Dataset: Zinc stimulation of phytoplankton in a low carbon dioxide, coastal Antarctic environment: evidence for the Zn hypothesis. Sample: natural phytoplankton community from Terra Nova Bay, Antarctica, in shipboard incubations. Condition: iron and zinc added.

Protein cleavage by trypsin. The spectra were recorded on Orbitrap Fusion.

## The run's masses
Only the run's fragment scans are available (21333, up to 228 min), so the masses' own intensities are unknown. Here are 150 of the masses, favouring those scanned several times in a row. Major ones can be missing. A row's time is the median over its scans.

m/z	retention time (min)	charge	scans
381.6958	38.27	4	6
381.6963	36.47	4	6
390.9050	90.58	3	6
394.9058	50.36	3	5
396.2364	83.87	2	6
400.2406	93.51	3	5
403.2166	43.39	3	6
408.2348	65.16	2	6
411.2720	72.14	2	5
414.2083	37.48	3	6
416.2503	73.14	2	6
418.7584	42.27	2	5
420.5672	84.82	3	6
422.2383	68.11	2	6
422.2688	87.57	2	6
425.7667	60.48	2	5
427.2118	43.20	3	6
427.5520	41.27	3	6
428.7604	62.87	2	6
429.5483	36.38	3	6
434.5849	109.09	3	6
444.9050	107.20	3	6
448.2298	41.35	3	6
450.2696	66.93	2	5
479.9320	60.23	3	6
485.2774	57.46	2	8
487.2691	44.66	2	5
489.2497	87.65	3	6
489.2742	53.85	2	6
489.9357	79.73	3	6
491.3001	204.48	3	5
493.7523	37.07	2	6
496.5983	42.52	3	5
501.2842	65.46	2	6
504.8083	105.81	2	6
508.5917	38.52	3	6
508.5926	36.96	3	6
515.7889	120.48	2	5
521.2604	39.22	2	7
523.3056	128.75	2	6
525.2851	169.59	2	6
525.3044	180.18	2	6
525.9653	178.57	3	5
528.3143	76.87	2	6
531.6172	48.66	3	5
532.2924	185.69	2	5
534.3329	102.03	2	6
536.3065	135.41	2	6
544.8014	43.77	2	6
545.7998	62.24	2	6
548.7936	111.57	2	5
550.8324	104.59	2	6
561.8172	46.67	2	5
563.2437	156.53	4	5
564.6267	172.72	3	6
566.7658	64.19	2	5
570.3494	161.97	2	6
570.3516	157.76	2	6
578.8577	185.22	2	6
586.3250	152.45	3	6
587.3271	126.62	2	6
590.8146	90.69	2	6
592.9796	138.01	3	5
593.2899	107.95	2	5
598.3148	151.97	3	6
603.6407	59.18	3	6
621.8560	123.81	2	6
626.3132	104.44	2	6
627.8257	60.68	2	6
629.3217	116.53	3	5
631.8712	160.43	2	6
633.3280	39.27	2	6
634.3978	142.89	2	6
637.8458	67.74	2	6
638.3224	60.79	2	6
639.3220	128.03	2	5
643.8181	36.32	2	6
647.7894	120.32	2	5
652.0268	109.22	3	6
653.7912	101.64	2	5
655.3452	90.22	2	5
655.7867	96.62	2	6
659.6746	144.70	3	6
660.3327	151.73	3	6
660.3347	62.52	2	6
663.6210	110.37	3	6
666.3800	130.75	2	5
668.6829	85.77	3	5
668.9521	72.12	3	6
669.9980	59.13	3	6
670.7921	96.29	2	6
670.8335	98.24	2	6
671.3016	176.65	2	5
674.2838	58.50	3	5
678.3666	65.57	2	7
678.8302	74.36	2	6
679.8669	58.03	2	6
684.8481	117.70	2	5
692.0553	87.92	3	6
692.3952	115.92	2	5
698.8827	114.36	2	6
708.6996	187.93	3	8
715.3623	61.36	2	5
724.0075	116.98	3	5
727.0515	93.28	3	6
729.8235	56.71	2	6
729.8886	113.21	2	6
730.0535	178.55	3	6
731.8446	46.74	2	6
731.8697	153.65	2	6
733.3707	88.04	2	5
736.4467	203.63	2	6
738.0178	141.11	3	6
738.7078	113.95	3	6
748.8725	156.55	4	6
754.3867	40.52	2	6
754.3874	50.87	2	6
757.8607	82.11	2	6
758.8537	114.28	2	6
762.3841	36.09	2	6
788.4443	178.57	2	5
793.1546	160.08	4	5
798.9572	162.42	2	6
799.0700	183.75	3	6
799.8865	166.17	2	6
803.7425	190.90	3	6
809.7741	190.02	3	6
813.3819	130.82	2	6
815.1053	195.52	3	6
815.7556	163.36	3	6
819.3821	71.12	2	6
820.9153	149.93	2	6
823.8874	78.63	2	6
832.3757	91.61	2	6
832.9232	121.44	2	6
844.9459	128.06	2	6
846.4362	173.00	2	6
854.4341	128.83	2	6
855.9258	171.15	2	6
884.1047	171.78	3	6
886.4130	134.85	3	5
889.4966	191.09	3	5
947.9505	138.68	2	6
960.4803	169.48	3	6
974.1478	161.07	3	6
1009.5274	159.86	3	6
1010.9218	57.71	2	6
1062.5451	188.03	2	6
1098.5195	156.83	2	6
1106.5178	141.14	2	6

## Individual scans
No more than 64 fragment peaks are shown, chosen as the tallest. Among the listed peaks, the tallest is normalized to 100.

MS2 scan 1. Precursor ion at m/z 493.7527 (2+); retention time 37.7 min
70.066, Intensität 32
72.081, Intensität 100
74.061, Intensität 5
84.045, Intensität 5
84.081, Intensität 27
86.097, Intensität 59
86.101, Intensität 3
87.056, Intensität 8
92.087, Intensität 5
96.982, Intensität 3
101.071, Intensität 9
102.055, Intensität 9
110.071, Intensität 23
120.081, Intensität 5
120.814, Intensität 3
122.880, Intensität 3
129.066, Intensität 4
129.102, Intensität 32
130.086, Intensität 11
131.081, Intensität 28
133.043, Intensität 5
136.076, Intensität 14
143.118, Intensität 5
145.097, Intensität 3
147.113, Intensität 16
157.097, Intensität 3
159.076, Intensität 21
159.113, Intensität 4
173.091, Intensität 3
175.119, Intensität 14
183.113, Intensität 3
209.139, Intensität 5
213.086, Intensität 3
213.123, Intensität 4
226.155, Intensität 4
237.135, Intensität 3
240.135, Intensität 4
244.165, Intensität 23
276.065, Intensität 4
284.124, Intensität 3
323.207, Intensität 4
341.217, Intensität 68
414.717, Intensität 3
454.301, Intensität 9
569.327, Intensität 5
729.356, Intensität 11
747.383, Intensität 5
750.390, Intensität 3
Suggested sequence: ASVC[Carbamidomethyl]DIPPK
Match probability: 0.99
Alternative assignments: nothing close
Identified fragments:
70.066	Imm-P
72.081	Imm-V
84.081	Imm-K-NH3
86.097	Imm-L/I
129.102	y1-H2O
130.086	y1-NH3
131.081	a2
133.043	Imm-C(cam)
147.113	y1
159.076	b2
226.155	y2-H2O
240.135	b3-H2O
244.165	y2
276.065	internal-C[Carbamidomethyl]D
323.207	y3-H2O
341.217	y3
414.717	y7++
454.301	y4
569.327	y5
729.356	y6

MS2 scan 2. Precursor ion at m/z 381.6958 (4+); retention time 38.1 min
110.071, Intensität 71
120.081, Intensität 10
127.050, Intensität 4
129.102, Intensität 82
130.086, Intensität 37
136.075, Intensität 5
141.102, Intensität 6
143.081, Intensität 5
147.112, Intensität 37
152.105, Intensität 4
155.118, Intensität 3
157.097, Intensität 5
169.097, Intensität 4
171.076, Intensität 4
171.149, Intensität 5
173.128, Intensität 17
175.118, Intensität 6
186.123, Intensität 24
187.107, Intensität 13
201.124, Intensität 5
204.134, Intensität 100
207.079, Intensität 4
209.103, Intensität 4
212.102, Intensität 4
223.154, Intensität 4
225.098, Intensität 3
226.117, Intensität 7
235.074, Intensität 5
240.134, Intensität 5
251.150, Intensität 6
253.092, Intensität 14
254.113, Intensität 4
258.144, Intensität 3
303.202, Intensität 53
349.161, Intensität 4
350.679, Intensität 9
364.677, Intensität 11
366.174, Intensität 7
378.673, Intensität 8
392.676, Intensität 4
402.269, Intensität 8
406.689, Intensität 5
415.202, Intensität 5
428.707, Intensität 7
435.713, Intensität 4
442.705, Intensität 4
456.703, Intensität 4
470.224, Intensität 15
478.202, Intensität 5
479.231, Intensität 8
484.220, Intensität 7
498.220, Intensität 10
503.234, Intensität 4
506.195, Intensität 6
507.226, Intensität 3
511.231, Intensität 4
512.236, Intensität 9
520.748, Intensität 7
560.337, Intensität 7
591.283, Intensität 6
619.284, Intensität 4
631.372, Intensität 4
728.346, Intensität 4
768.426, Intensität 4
Suggested sequence: M[Oxidation]SGVDHIHAGTVVGK
Match probability: 0.99
Alternative assignments: nothing close
Identified fragments:
110.071	Imm-H
129.102	y1-H2O
130.086	y1-NH3
147.112	y1
152.105	y3++
157.097	internal-GV
171.076	b2-CH4SO
173.128	internal-TV-CO
186.123	y2-H2O
187.107	y2-NH3
201.124	internal-TV
204.134	y2
207.079	a2
209.103	internal-HA
223.154	internal-HI-CO
225.098	internal-DH-CO
235.074	b2
240.134	internal-GTV-H2O
251.150	internal-HI
253.092	internal-DH
258.144	internal-GTV
303.202	y3
366.174	internal-DHI
378.673	b7++
402.269	y4
503.234	internal-DHIH
506.195	b5
511.231	b10++
560.337	y6
631.372	y7
768.426	y8

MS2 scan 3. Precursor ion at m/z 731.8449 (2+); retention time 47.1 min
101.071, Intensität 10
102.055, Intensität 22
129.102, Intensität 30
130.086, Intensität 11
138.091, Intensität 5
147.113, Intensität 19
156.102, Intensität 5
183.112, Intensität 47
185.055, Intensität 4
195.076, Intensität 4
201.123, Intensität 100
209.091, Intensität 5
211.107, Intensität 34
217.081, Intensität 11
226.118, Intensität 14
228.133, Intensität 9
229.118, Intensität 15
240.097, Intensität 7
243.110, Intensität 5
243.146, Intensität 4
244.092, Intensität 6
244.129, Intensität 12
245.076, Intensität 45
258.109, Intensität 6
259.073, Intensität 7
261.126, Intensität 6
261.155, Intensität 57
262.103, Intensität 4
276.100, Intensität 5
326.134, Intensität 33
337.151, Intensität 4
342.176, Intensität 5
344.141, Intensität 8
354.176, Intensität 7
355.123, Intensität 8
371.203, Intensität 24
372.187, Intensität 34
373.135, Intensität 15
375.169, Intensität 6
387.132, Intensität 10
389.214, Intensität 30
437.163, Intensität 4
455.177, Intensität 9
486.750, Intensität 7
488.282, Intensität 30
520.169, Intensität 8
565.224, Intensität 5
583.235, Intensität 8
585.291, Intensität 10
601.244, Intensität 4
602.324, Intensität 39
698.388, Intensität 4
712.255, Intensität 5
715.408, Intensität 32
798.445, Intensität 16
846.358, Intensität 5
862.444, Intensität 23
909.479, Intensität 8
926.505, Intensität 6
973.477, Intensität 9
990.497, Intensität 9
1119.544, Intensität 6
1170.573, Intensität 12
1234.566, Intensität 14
Suggested sequence: EVDEQM[Oxidation]INVQNK
Match probability: 0.50
Alternative assignments: EVDEQM[Oxidation]LNVQNK (0.50)
The I/L forms fit the peaks equally well.
Identified fragments for the leading candidate:
101.071	Imm-Q
102.055	a1
129.102	y1-H2O
130.086	y1-NH3
147.113	y1
201.123	a2
211.107	b2-H2O
217.081	internal-DE-CO
228.133	internal-IN
229.118	b2
240.097	internal-EQ-H2O
243.110	internal-QN
243.146	y2-H2O
244.129	y2-NH3
245.076	internal-DE
258.109	internal-EQ
261.126	internal-M[Oxidation]I
261.155	y2
276.100	internal-QM[Oxidation]
326.134	b3-H2O
342.176	internal-NVQ
344.141	b3
355.123	internal-DEQ-H2O
371.203	y3-H2O
372.187	y3-NH3
373.135	internal-DEQ
375.169	internal-M[Oxidation]IN
389.214	y3
455.177	b4-H2O
488.282	y4
520.169	internal-DEQM[Oxidation]
583.235	b5-H2O
601.244	b5
602.324	y5
698.388	y6-NH3
715.408	y6
798.445	y7-CH4SO
862.444	y7
926.505	y8-CH4SO
973.477	y8-NH3
990.497	y8
1119.544	y9
1170.573	y10-CH4SO
1234.566	y10

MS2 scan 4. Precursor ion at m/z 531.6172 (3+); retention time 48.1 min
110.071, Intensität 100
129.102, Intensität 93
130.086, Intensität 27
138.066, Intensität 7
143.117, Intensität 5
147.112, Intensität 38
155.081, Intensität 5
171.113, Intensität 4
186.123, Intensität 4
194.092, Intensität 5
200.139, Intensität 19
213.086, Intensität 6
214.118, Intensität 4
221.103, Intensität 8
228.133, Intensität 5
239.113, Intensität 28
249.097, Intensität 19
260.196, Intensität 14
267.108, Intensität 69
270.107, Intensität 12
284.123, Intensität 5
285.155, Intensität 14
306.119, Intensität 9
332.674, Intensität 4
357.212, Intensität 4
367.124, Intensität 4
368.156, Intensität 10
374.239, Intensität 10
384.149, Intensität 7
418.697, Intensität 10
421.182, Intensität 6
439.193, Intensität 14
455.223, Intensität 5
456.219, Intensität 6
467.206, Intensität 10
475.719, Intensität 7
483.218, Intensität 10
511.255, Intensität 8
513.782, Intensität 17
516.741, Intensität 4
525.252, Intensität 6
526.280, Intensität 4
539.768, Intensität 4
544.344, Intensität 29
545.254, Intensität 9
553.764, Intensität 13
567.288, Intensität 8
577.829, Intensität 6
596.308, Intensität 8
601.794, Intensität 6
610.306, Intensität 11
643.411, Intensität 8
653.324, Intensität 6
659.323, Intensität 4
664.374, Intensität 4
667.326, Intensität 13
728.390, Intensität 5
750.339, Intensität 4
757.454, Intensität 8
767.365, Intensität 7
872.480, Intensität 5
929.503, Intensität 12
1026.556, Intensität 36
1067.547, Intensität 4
Suggested sequence: HETAKPGDNVGLNIK
Match probability: 0.99
Alternative assignments: nothing close
Identified fragments:
110.071	Imm-H
129.102	y1-H2O
130.086	y1-NH3
143.117	internal-GL-CO
147.112	y1
155.081	internal-PG
171.113	internal-GL
186.123	internal-NV-CO
200.139	internal-AK
214.118	internal-NV
228.133	internal-LN
239.113	a2
249.097	b2-H2O
260.196	y2
267.108	b2
270.107	internal-PGD
285.155	internal-GLN
332.674	b6++
357.212	y3-NH3
368.156	b3
374.239	y3
384.149	internal-PGDN
418.697	b8++
421.182	b4-H2O
439.193	b4
467.206	b9-NH3++
475.719	b9++
483.218	internal-PGDNV
513.782	y10++
516.741	b10-NH3++
525.252	b10++
544.344	y5
545.254	b11-NH3++
553.764	b11++
567.288	b5
577.829	y11++
601.794	b12-NH3++
610.306	b12++
643.411	y6
667.326	b13++
728.390	y14++
757.454	y7
872.480	y8
929.503	y9
1026.556	y10

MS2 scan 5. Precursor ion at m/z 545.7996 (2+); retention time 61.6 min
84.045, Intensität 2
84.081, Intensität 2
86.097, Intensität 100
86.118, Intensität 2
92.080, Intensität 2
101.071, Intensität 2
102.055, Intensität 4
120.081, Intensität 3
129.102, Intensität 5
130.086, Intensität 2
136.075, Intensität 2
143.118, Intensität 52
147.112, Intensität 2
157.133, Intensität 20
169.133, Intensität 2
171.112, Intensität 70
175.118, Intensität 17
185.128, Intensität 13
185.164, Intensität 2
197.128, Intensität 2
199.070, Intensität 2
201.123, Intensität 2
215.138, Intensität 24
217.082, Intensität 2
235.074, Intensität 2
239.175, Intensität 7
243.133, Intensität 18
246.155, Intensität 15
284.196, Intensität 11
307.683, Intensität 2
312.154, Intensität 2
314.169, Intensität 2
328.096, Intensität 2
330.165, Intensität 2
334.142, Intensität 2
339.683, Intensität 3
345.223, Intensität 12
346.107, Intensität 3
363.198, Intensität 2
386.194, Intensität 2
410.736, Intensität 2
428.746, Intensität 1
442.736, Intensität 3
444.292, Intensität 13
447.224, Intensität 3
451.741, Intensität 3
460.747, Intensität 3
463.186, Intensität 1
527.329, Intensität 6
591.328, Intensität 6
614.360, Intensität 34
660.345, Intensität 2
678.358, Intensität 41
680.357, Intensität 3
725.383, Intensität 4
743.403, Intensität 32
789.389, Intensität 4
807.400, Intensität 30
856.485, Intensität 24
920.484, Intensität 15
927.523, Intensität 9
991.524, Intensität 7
Suggested sequence: VALESM[Oxidation]VVAR
Match probability: 0.99
Alternative assignments: nothing close
Identified fragments:
84.045	Imm-E-H2O
86.097	Imm-L/I
102.055	Imm-E
143.118	a2
157.133	internal-AL-CO
171.112	b2
175.118	y1
185.128	internal-AL
199.070	internal-ES-H2O
215.138	internal-LE-CO
217.082	internal-ES
235.074	internal-SM[Oxidation]
243.133	internal-LE
246.155	y2
284.196	b3
307.683	y6-CH4SO++
312.154	internal-LES-H2O
314.169	internal-ALE
330.165	internal-LES
334.142	internal-SM[Oxidation]V
339.683	y6++
345.223	y3
428.746	y8-CH4SO++
444.292	y4
451.741	y8-H2O++
460.747	y8++
463.186	internal-ESM[Oxidation]V
527.329	y5-CH4SO
591.328	y5
614.360	y6-CH4SO
660.345	y6-H2O
678.358	y6
743.403	y7-CH4SO
789.389	y7-H2O
807.400	y7
856.485	y8-CH4SO
920.484	y8
927.523	y9-CH4SO
991.524	y9

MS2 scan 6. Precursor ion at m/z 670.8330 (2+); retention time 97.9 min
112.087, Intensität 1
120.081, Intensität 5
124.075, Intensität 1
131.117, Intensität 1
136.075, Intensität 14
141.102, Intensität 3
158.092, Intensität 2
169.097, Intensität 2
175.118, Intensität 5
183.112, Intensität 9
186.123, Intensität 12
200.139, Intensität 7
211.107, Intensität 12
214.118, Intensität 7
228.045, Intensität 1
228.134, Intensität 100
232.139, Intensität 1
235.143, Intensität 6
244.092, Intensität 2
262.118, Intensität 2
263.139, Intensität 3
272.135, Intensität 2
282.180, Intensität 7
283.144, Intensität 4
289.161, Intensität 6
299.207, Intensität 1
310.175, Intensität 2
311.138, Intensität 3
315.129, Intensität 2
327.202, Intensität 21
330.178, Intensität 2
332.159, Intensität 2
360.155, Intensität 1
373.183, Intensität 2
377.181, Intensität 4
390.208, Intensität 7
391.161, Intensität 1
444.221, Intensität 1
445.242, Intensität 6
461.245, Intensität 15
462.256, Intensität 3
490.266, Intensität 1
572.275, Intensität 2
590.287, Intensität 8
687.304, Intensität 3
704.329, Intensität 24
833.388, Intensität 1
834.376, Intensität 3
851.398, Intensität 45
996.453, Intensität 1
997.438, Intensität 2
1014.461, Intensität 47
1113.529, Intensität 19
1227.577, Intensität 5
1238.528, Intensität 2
Suggested sequence: INVYFNEATGGR
Match probability: 0.99
Alternative assignments: nothing close
Identified fragments:
112.087	Imm-R-NH3
120.081	Imm-F
136.075	Imm-Y
158.092	y1-NH3
175.118	y1
186.123	internal-NV-CO
200.139	a2
211.107	b2-NH3
214.118	internal-NV
228.134	b2
232.139	y2
235.143	internal-VY-CO
244.092	internal-NE
262.118	internal-FN
263.139	internal-VY
272.135	y3-NH3
283.144	internal-YF-CO
289.161	y3
299.207	a3
310.175	b3-NH3
311.138	internal-YF
315.129	internal-NEA
327.202	b3
373.183	y4-NH3
377.181	internal-NVY
390.208	y4
391.161	internal-FNE
444.221	y5-NH3
461.245	y5
490.266	b4
572.275	y6-H2O
590.287	y6
687.304	y7-NH3
704.329	y7
833.388	y8-H2O
834.376	y8-NH3
851.398	y8
996.453	y9-H2O
997.438	y9-NH3
1014.461	y9
1113.529	y10
1227.577	y11

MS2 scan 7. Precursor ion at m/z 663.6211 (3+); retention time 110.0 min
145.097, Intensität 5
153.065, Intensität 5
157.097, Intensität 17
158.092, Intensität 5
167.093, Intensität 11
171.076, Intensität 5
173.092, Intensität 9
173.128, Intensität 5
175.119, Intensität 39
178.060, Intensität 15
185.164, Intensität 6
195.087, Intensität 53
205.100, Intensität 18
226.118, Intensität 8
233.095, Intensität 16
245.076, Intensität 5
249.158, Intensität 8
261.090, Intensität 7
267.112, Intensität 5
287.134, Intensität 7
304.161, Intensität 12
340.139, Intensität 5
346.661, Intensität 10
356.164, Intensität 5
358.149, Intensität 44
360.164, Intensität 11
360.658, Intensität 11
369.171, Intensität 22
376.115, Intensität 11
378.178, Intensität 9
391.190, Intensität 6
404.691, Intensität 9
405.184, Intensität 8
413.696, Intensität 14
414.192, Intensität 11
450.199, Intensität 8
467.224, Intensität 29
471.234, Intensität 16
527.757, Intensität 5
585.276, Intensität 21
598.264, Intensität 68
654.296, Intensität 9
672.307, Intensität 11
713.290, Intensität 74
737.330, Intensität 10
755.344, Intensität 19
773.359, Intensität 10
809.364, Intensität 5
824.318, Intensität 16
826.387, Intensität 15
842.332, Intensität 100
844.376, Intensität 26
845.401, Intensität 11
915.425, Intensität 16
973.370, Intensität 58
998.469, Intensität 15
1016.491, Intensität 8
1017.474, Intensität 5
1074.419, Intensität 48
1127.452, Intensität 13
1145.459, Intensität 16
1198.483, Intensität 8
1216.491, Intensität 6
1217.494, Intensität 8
Suggested sequence: GHYLNSTAATMEDMYER
Match probability: 0.99
Alternative assignments: nothing close
Identified fragments:
145.097	internal-TA-CO
158.092	y1-NH3
167.093	a2
173.092	internal-TA
175.119	y1
195.087	b2
205.100	internal-TM-CO
233.095	internal-TM
245.076	internal-ED
261.090	internal-ME
287.134	y2-NH3
304.161	y2
340.139	b3-H2O
358.149	b3
376.115	internal-MED
378.178	b7-H2O++
413.696	b8-H2O++
450.199	y3-NH3
467.224	y3
471.234	b4
585.276	b5
598.264	y4
654.296	b6-H2O
672.307	b6
713.290	y5
755.344	b7-H2O
773.359	b7
824.318	y6-H2O
826.387	b8-H2O
842.332	y6
915.425	b9
973.370	y7
998.469	b10-H2O
1074.419	y8
1127.452	y9-H2O
1145.459	y9
1198.483	y10-H2O
1216.491	y10
1217.494	y10 iso1

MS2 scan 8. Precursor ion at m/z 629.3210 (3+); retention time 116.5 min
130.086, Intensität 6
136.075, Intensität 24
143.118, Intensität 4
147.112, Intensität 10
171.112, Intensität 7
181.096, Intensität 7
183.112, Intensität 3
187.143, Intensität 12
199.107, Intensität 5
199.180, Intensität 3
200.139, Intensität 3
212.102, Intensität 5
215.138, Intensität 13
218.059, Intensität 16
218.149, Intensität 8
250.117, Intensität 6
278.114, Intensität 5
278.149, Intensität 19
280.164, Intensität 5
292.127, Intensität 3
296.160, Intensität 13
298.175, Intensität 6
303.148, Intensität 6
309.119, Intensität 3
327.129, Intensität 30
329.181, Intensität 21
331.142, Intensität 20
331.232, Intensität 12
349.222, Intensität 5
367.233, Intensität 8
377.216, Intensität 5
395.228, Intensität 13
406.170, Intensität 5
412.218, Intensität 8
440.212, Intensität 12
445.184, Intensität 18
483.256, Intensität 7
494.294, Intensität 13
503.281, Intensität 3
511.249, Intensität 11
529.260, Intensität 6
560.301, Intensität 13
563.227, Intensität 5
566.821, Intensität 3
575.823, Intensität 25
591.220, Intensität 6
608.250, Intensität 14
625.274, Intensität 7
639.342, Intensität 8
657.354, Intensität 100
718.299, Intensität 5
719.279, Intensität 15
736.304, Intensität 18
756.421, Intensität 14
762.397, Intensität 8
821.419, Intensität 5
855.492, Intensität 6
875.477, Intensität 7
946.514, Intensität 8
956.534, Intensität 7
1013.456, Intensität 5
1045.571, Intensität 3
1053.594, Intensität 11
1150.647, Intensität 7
Suggested sequence: C[Carbamidomethyl]GINYQPPTVVPGGDLAK
Match probability: 0.99
Alternative assignments: nothing close
Identified fragments:
130.086	y1-NH3
136.075	Imm-Y
143.118	internal-GI-CO
147.112	y1
171.112	internal-GI
181.096	internal-PT-H2O
199.107	internal-PT
200.139	y2-H2O
212.102	internal-PGG
218.059	b2
218.149	y2
250.117	internal-NY-CO
278.114	internal-NY
278.149	internal-PPT-H2O
280.164	internal-PTV-H2O
292.127	internal-YQ
296.160	internal-PPT
298.175	internal-PTV
303.148	a3
327.129	internal-PGGD
329.181	y7++
331.142	b3
331.232	y3
395.228	internal-PPTV
406.170	internal-NYQ
440.212	internal-PGGDL
445.184	b4
494.294	internal-PPTVV
503.281	y5
511.249	internal-PGGDLA
560.301	y6
566.821	y12-H2O++
575.823	y12++
591.220	b5-NH3
608.250	b5
639.342	y7-H2O
657.354	y7
718.299	b6-H2O
719.279	b6-NH3
736.304	b6
756.421	y8
855.492	y9
956.534	y10
1013.456	b9-H2O
1053.594	y11
1150.647	y12

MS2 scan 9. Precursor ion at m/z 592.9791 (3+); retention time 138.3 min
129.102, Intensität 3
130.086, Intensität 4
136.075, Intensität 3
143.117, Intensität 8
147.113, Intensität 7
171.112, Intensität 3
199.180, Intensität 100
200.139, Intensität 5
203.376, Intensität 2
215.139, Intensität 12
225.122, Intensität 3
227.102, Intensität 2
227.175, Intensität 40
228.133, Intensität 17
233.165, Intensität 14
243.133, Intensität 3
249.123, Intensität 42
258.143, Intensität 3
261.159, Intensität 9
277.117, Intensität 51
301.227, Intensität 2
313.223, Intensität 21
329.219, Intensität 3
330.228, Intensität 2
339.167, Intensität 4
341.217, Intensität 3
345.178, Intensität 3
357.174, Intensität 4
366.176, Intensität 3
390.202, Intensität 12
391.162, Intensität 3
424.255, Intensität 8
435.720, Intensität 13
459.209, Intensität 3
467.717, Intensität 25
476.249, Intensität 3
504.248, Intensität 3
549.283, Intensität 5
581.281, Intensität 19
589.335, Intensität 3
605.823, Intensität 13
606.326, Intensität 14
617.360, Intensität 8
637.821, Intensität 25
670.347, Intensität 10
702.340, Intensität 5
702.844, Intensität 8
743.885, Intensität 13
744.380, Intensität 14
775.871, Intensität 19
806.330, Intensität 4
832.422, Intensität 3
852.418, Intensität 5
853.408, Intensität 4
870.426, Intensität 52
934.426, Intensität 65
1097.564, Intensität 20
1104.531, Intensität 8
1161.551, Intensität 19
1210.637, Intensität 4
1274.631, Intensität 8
Suggested sequence: LLFELGGIPEREM[Oxidation]EK
Match probability: 0.99
Alternative assignments: nothing close
Identified fragments:
129.102	y1-H2O
130.086	y1-NH3
143.117	internal-LG-CO
147.113	y1
171.112	internal-LG
199.180	a2
215.139	internal-EL-CO
225.122	internal-EL-H2O
227.102	internal-PE
227.175	b2
228.133	internal-LGG
233.165	internal-LF-CO
243.133	internal-EL
249.123	internal-FE-CO
258.143	y2-H2O
261.159	internal-LF
277.117	internal-FE
341.217	internal-LGGI
357.174	internal-ELGG
390.202	internal-LFE
435.720	y7-CH4SO++
459.209	y7-NH3++
467.717	y7++
549.283	y10-CH4SO++
581.281	y10++
605.823	y11-CH4SO++
606.326	y11-CH4SO++ iso1
637.821	y11++
670.347	y12-CH4SO++
702.340	y12++
702.844	y12++ iso1
775.871	y13++
832.422	y14++
870.426	y7-CH4SO
934.426	y7
1104.531	y9
1161.551	y10
1210.637	y11-CH4SO
1274.631	y11

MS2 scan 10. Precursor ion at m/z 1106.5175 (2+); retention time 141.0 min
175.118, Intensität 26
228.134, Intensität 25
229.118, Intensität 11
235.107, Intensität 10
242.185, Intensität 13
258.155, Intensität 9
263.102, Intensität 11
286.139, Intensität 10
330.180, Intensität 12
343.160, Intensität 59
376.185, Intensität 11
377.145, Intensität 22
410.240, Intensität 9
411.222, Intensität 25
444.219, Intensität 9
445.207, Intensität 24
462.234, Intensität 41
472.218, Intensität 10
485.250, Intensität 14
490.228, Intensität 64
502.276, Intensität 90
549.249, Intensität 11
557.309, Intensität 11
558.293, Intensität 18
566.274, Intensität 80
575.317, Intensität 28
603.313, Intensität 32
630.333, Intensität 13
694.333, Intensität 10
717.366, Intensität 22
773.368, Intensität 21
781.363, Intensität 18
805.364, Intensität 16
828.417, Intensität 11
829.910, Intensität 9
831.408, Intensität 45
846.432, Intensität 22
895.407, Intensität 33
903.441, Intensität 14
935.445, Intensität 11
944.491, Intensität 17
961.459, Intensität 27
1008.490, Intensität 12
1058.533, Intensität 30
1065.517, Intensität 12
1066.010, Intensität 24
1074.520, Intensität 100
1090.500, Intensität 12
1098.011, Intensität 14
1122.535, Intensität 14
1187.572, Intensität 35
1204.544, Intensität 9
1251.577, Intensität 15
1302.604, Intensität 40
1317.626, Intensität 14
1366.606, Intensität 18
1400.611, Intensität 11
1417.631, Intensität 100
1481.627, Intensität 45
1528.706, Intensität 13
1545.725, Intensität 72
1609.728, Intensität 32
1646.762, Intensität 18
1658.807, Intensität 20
Suggested sequence: GGLDFLKDDENINSQPFM[Oxidation]R
Match probability: 0.99
Alternative assignments: nothing close
Identified fragments:
175.118	y1
228.134	b3
229.118	internal-LD
235.107	internal-DF-CO
242.185	internal-LK
258.155	y2-CH4SO
263.102	internal-DF
286.139	internal-GLD
343.160	b4
376.185	internal-LDF
462.234	a5
472.218	b5-H2O
490.228	b5
502.276	y4-CH4SO
549.249	y4-NH3
566.274	y4
575.317	a6
603.313	b6
630.333	y5-CH4SO
694.333	y5
717.366	y6-CH4SO
773.368	y13-CH4SO++
781.363	y6
805.364	y13++
828.417	b8-H2O
831.408	y7-CH4SO
846.432	b8
895.407	y7
903.441	y15-CH4SO++
935.445	y15++
944.491	y8-CH4SO
961.459	b9
1008.490	y8
1058.533	y9-CH4SO
1074.520	p-CH4SO++
1090.500	b10
1098.011	p-NH3++
1122.535	y9
1187.572	y10-CH4SO
1204.544	b11
1251.577	y10
1302.604	y11-CH4SO
1317.626	b12
1366.606	y11
1417.631	y12-CH4SO
1481.627	y12
1545.725	y13-CH4SO
1609.728	y13
1646.762	b15
1658.807	y14-CH4SO

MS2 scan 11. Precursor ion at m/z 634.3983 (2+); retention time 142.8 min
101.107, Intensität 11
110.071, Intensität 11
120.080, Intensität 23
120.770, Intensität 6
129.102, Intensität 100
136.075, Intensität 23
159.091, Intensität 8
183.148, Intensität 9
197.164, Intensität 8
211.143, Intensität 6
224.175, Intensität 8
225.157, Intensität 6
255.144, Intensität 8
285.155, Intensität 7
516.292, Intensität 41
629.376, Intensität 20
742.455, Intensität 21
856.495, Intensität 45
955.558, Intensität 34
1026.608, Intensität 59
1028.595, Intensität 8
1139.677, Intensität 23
Suggested sequence: KLAVNLIPFPR
Match probability: 0.99
Alternative assignments: nothing close
Identified fragments:
101.107	a1
120.080	Imm-F
183.148	internal-IP-CO
211.143	internal-IP
224.175	b2-H2O
225.157	b2-NH3
255.144	y2-NH3
285.155	internal-AVN
516.292	y4
629.376	y5
742.455	y6
856.495	y7
955.558	y8
1026.608	y9
1139.677	y10

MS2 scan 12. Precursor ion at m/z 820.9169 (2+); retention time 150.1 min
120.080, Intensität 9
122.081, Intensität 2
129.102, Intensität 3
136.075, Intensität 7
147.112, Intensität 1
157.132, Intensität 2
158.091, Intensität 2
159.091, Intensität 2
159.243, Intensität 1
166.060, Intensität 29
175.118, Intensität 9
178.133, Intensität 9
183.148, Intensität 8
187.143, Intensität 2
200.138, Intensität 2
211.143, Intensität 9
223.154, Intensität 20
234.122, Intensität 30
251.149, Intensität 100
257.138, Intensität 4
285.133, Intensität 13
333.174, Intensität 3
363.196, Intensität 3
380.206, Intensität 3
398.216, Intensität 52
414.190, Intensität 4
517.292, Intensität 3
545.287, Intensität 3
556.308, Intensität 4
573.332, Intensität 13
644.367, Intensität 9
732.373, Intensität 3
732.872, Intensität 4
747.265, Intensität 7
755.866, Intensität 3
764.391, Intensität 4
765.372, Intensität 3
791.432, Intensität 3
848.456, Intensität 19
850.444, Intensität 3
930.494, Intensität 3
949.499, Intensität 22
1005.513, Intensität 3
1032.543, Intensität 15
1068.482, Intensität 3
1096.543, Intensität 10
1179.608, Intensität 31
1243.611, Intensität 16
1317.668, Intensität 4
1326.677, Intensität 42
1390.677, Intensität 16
Suggested sequence: LHFFM[Oxidation]TGFAPLTSR
Match probability: 0.99
Alternative assignments: nothing close
Identified fragments:
120.080	Imm-F
158.091	y1-NH3
175.118	y1
183.148	internal-PL-CO
211.143	internal-PL
223.154	a2
251.149	b2
257.138	internal-HF-CO
285.133	internal-HF
363.196	y3
380.206	b3-H2O
398.216	b3
517.292	a4
545.287	b4
556.308	y5-NH3
573.332	y5
644.367	y6
755.866	y13-NH3++
791.432	y7
848.456	y8
949.499	y9
1032.543	y10-CH4SO
1068.482	b9
1096.543	y10
1179.608	y11-CH4SO
1243.611	y11
1326.677	y12-CH4SO
1390.677	y12

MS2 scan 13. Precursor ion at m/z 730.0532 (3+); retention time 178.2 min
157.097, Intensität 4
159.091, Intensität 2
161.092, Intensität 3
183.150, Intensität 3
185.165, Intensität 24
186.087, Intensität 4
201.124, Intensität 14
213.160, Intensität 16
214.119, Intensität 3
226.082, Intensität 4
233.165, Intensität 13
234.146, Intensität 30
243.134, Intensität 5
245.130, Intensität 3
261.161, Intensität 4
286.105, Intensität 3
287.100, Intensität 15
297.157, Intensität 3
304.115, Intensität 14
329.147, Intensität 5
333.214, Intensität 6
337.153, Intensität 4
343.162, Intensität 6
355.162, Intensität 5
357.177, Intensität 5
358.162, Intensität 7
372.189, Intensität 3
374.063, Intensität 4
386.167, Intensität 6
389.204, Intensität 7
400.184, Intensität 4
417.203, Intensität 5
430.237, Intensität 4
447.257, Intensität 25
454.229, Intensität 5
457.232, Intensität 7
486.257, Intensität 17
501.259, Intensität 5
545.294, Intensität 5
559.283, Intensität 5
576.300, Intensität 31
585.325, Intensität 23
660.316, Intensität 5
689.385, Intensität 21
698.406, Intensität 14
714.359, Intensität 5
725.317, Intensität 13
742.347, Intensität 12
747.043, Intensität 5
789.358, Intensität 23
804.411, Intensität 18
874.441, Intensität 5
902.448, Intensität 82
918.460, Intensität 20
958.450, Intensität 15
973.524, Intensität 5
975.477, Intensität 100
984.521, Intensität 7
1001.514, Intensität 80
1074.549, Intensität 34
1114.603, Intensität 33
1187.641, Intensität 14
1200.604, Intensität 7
Suggested sequence: STDIKDEIVLVGNDIENVSK
Match probability: 0.99
Alternative assignments: nothing close
Identified fragments:
157.097	internal-VG
161.092	a2
185.165	internal-IV-CO
213.160	internal-IV
214.119	internal-NV
234.146	y2
243.134	internal-EI
286.105	b3-H2O
287.100	internal-GND
304.115	b3
333.214	y3
343.162	internal-NDI
357.177	internal-IEN
358.162	internal-DEI
386.167	internal-VGND
389.204	a4
400.184	internal-GNDI
417.203	b4
447.257	y4
457.232	internal-DEIV
486.257	internal-IKDE
501.259	b9++
545.294	b5
576.300	y5
660.316	b6
689.385	y6
789.358	b7
804.411	y7
902.448	b8
918.460	y8
958.450	y9-NH3
973.524	a9
975.477	y9
1001.514	b9
1074.549	y10
1114.603	b10

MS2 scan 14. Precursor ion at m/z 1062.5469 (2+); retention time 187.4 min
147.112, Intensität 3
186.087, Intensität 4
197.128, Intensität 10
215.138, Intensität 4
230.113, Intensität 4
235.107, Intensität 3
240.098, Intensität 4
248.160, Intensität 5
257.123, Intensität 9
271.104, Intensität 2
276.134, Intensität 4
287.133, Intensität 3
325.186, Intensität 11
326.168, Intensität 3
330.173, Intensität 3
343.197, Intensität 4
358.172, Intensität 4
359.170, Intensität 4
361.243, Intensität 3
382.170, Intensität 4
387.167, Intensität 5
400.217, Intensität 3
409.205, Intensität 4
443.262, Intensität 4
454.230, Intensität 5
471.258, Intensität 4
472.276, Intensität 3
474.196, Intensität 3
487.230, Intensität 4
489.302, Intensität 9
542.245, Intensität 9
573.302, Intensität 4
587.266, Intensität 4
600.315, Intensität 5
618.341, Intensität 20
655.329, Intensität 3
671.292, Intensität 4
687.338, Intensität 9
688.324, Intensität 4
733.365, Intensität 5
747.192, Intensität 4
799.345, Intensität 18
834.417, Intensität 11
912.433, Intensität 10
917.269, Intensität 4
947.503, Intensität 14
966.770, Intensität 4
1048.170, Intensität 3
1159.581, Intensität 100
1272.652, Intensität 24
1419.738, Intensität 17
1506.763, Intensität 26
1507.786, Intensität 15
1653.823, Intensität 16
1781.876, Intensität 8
Suggested sequence: LTQGAFSFLPDLTDEQITK
Match probability: 0.99
Alternative assignments: nothing close
Identified fragments:
147.112	y1
186.087	internal-QG
197.128	b2-H2O
215.138	b2
230.113	internal-TQ
235.107	internal-FS
248.160	y2
257.123	internal-QGA
276.134	internal-GAF
287.133	internal-TQG
325.186	b3-H2O
326.168	b3-NH3
343.197	b3
358.172	internal-TQGA
361.243	y3
400.217	b4
443.262	a5
454.230	b5-NH3
471.258	b5
472.276	y4-NH3
489.302	y4
542.245	internal-PDLTD
600.315	b6-H2O
618.341	y5
687.338	b7-H2O
688.324	b7-NH3
733.365	y6
834.417	y7
947.503	y8
1159.581	y10
1272.652	y11
1419.738	y12
1506.763	b14
1653.823	y14
1781.876	y16

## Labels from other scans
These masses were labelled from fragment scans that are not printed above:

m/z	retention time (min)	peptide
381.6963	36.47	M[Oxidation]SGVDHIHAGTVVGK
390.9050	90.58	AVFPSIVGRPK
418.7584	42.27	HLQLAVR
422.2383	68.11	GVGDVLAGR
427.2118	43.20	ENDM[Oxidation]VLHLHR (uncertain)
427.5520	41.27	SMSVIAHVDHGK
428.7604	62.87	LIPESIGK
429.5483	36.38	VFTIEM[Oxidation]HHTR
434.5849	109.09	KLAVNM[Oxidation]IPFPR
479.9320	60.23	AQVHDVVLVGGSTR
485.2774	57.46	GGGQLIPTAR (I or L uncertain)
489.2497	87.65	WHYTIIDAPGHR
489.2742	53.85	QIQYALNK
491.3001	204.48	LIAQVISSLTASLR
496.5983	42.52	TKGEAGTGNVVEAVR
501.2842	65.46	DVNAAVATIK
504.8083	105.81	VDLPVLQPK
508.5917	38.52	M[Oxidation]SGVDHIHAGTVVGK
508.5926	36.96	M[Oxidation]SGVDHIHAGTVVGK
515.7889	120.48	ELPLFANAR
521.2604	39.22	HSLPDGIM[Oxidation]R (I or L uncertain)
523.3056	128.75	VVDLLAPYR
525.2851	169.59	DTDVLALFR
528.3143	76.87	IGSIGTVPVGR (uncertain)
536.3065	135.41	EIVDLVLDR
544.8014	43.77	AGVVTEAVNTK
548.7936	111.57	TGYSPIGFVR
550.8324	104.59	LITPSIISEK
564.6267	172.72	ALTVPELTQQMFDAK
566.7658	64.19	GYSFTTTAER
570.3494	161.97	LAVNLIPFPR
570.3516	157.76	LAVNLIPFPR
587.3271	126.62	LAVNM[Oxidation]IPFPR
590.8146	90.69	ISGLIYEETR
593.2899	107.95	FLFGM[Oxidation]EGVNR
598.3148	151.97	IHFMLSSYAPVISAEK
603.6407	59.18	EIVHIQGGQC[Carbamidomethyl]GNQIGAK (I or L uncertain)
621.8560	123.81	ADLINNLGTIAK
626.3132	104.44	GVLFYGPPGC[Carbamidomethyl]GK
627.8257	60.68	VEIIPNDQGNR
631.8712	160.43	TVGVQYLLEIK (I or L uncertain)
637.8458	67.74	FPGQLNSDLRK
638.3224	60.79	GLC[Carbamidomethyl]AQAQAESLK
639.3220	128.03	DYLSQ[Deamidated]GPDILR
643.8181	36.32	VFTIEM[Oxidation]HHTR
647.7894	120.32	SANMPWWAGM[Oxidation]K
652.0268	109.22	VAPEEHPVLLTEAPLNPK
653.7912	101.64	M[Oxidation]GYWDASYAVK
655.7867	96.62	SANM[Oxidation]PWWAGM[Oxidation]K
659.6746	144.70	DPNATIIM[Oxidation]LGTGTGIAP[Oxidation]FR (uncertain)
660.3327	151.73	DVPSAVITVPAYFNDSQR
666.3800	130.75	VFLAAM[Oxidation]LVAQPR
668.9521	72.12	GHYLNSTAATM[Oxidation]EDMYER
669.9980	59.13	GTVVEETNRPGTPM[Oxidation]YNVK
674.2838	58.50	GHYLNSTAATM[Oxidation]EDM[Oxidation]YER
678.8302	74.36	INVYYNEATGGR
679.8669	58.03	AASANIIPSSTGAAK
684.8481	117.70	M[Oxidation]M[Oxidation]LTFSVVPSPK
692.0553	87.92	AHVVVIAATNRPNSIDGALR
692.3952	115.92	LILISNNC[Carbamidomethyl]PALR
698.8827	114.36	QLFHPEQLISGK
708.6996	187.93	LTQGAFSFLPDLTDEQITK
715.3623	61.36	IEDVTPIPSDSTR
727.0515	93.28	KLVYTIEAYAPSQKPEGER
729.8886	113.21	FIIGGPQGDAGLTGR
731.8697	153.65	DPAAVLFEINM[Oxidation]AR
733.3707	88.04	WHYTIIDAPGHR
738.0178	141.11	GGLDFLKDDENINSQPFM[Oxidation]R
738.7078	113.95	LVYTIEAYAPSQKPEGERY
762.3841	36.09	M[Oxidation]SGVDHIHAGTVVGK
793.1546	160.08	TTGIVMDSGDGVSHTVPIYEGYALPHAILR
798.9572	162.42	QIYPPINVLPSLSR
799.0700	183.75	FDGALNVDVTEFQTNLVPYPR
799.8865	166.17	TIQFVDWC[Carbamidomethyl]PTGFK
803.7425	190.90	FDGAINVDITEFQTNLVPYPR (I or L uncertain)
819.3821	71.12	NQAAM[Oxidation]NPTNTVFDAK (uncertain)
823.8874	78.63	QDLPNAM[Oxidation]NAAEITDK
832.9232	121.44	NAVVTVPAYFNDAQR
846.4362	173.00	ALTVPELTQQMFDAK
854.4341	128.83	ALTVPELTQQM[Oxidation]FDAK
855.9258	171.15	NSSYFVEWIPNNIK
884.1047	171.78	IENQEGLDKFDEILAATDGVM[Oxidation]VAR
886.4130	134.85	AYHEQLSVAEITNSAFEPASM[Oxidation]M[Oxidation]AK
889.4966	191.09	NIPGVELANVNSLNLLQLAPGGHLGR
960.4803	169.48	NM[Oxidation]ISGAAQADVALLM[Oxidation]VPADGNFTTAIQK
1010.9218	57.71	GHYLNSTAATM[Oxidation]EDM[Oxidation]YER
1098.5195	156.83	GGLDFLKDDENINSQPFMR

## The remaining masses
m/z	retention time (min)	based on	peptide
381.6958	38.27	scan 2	M[Oxidation]SGVDHIHAGTVVGK
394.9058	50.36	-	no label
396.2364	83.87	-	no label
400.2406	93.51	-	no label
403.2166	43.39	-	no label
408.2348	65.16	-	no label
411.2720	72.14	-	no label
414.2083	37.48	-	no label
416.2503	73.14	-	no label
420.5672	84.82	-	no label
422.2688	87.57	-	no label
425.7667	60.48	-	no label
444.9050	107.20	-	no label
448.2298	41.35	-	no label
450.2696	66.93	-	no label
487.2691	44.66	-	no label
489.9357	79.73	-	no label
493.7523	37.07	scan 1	ASVC[Carbamidomethyl]DIPPK
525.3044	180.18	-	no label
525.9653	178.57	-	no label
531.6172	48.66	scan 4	HETAKPGDNVGLNIK
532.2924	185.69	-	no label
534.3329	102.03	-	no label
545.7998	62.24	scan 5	VALESM[Oxidation]VVAR
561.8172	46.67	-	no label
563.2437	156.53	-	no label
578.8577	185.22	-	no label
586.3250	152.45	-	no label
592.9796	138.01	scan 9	LLFELGGIPEREM[Oxidation]EK
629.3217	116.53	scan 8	C[Carbamidomethyl]GINYQPPTVVPGGDLAK
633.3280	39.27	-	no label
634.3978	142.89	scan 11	KLAVNLIPFPR
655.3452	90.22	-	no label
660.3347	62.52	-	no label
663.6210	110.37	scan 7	GHYLNSTAATMEDMYER
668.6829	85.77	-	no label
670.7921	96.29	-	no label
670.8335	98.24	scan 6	INVYFNEATGGR
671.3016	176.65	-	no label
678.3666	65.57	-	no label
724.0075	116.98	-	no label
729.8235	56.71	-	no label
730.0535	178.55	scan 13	STDIKDEIVLVGNDIENVSK
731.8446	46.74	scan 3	EVDEQM[Oxidation]INVQNK (I or L uncertain)
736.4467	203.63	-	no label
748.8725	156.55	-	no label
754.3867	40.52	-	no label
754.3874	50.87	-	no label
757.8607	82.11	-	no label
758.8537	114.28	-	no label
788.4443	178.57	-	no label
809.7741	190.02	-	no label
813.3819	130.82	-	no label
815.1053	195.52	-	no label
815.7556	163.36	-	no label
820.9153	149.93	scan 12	LHFFM[Oxidation]TGFAPLTSR
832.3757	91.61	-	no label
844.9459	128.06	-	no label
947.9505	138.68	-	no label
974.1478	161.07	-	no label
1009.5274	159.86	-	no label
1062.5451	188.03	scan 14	LTQGAFSFLPDLTDEQITK
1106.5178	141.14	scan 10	GGLDFLKDDENINSQPFM[Oxidation]R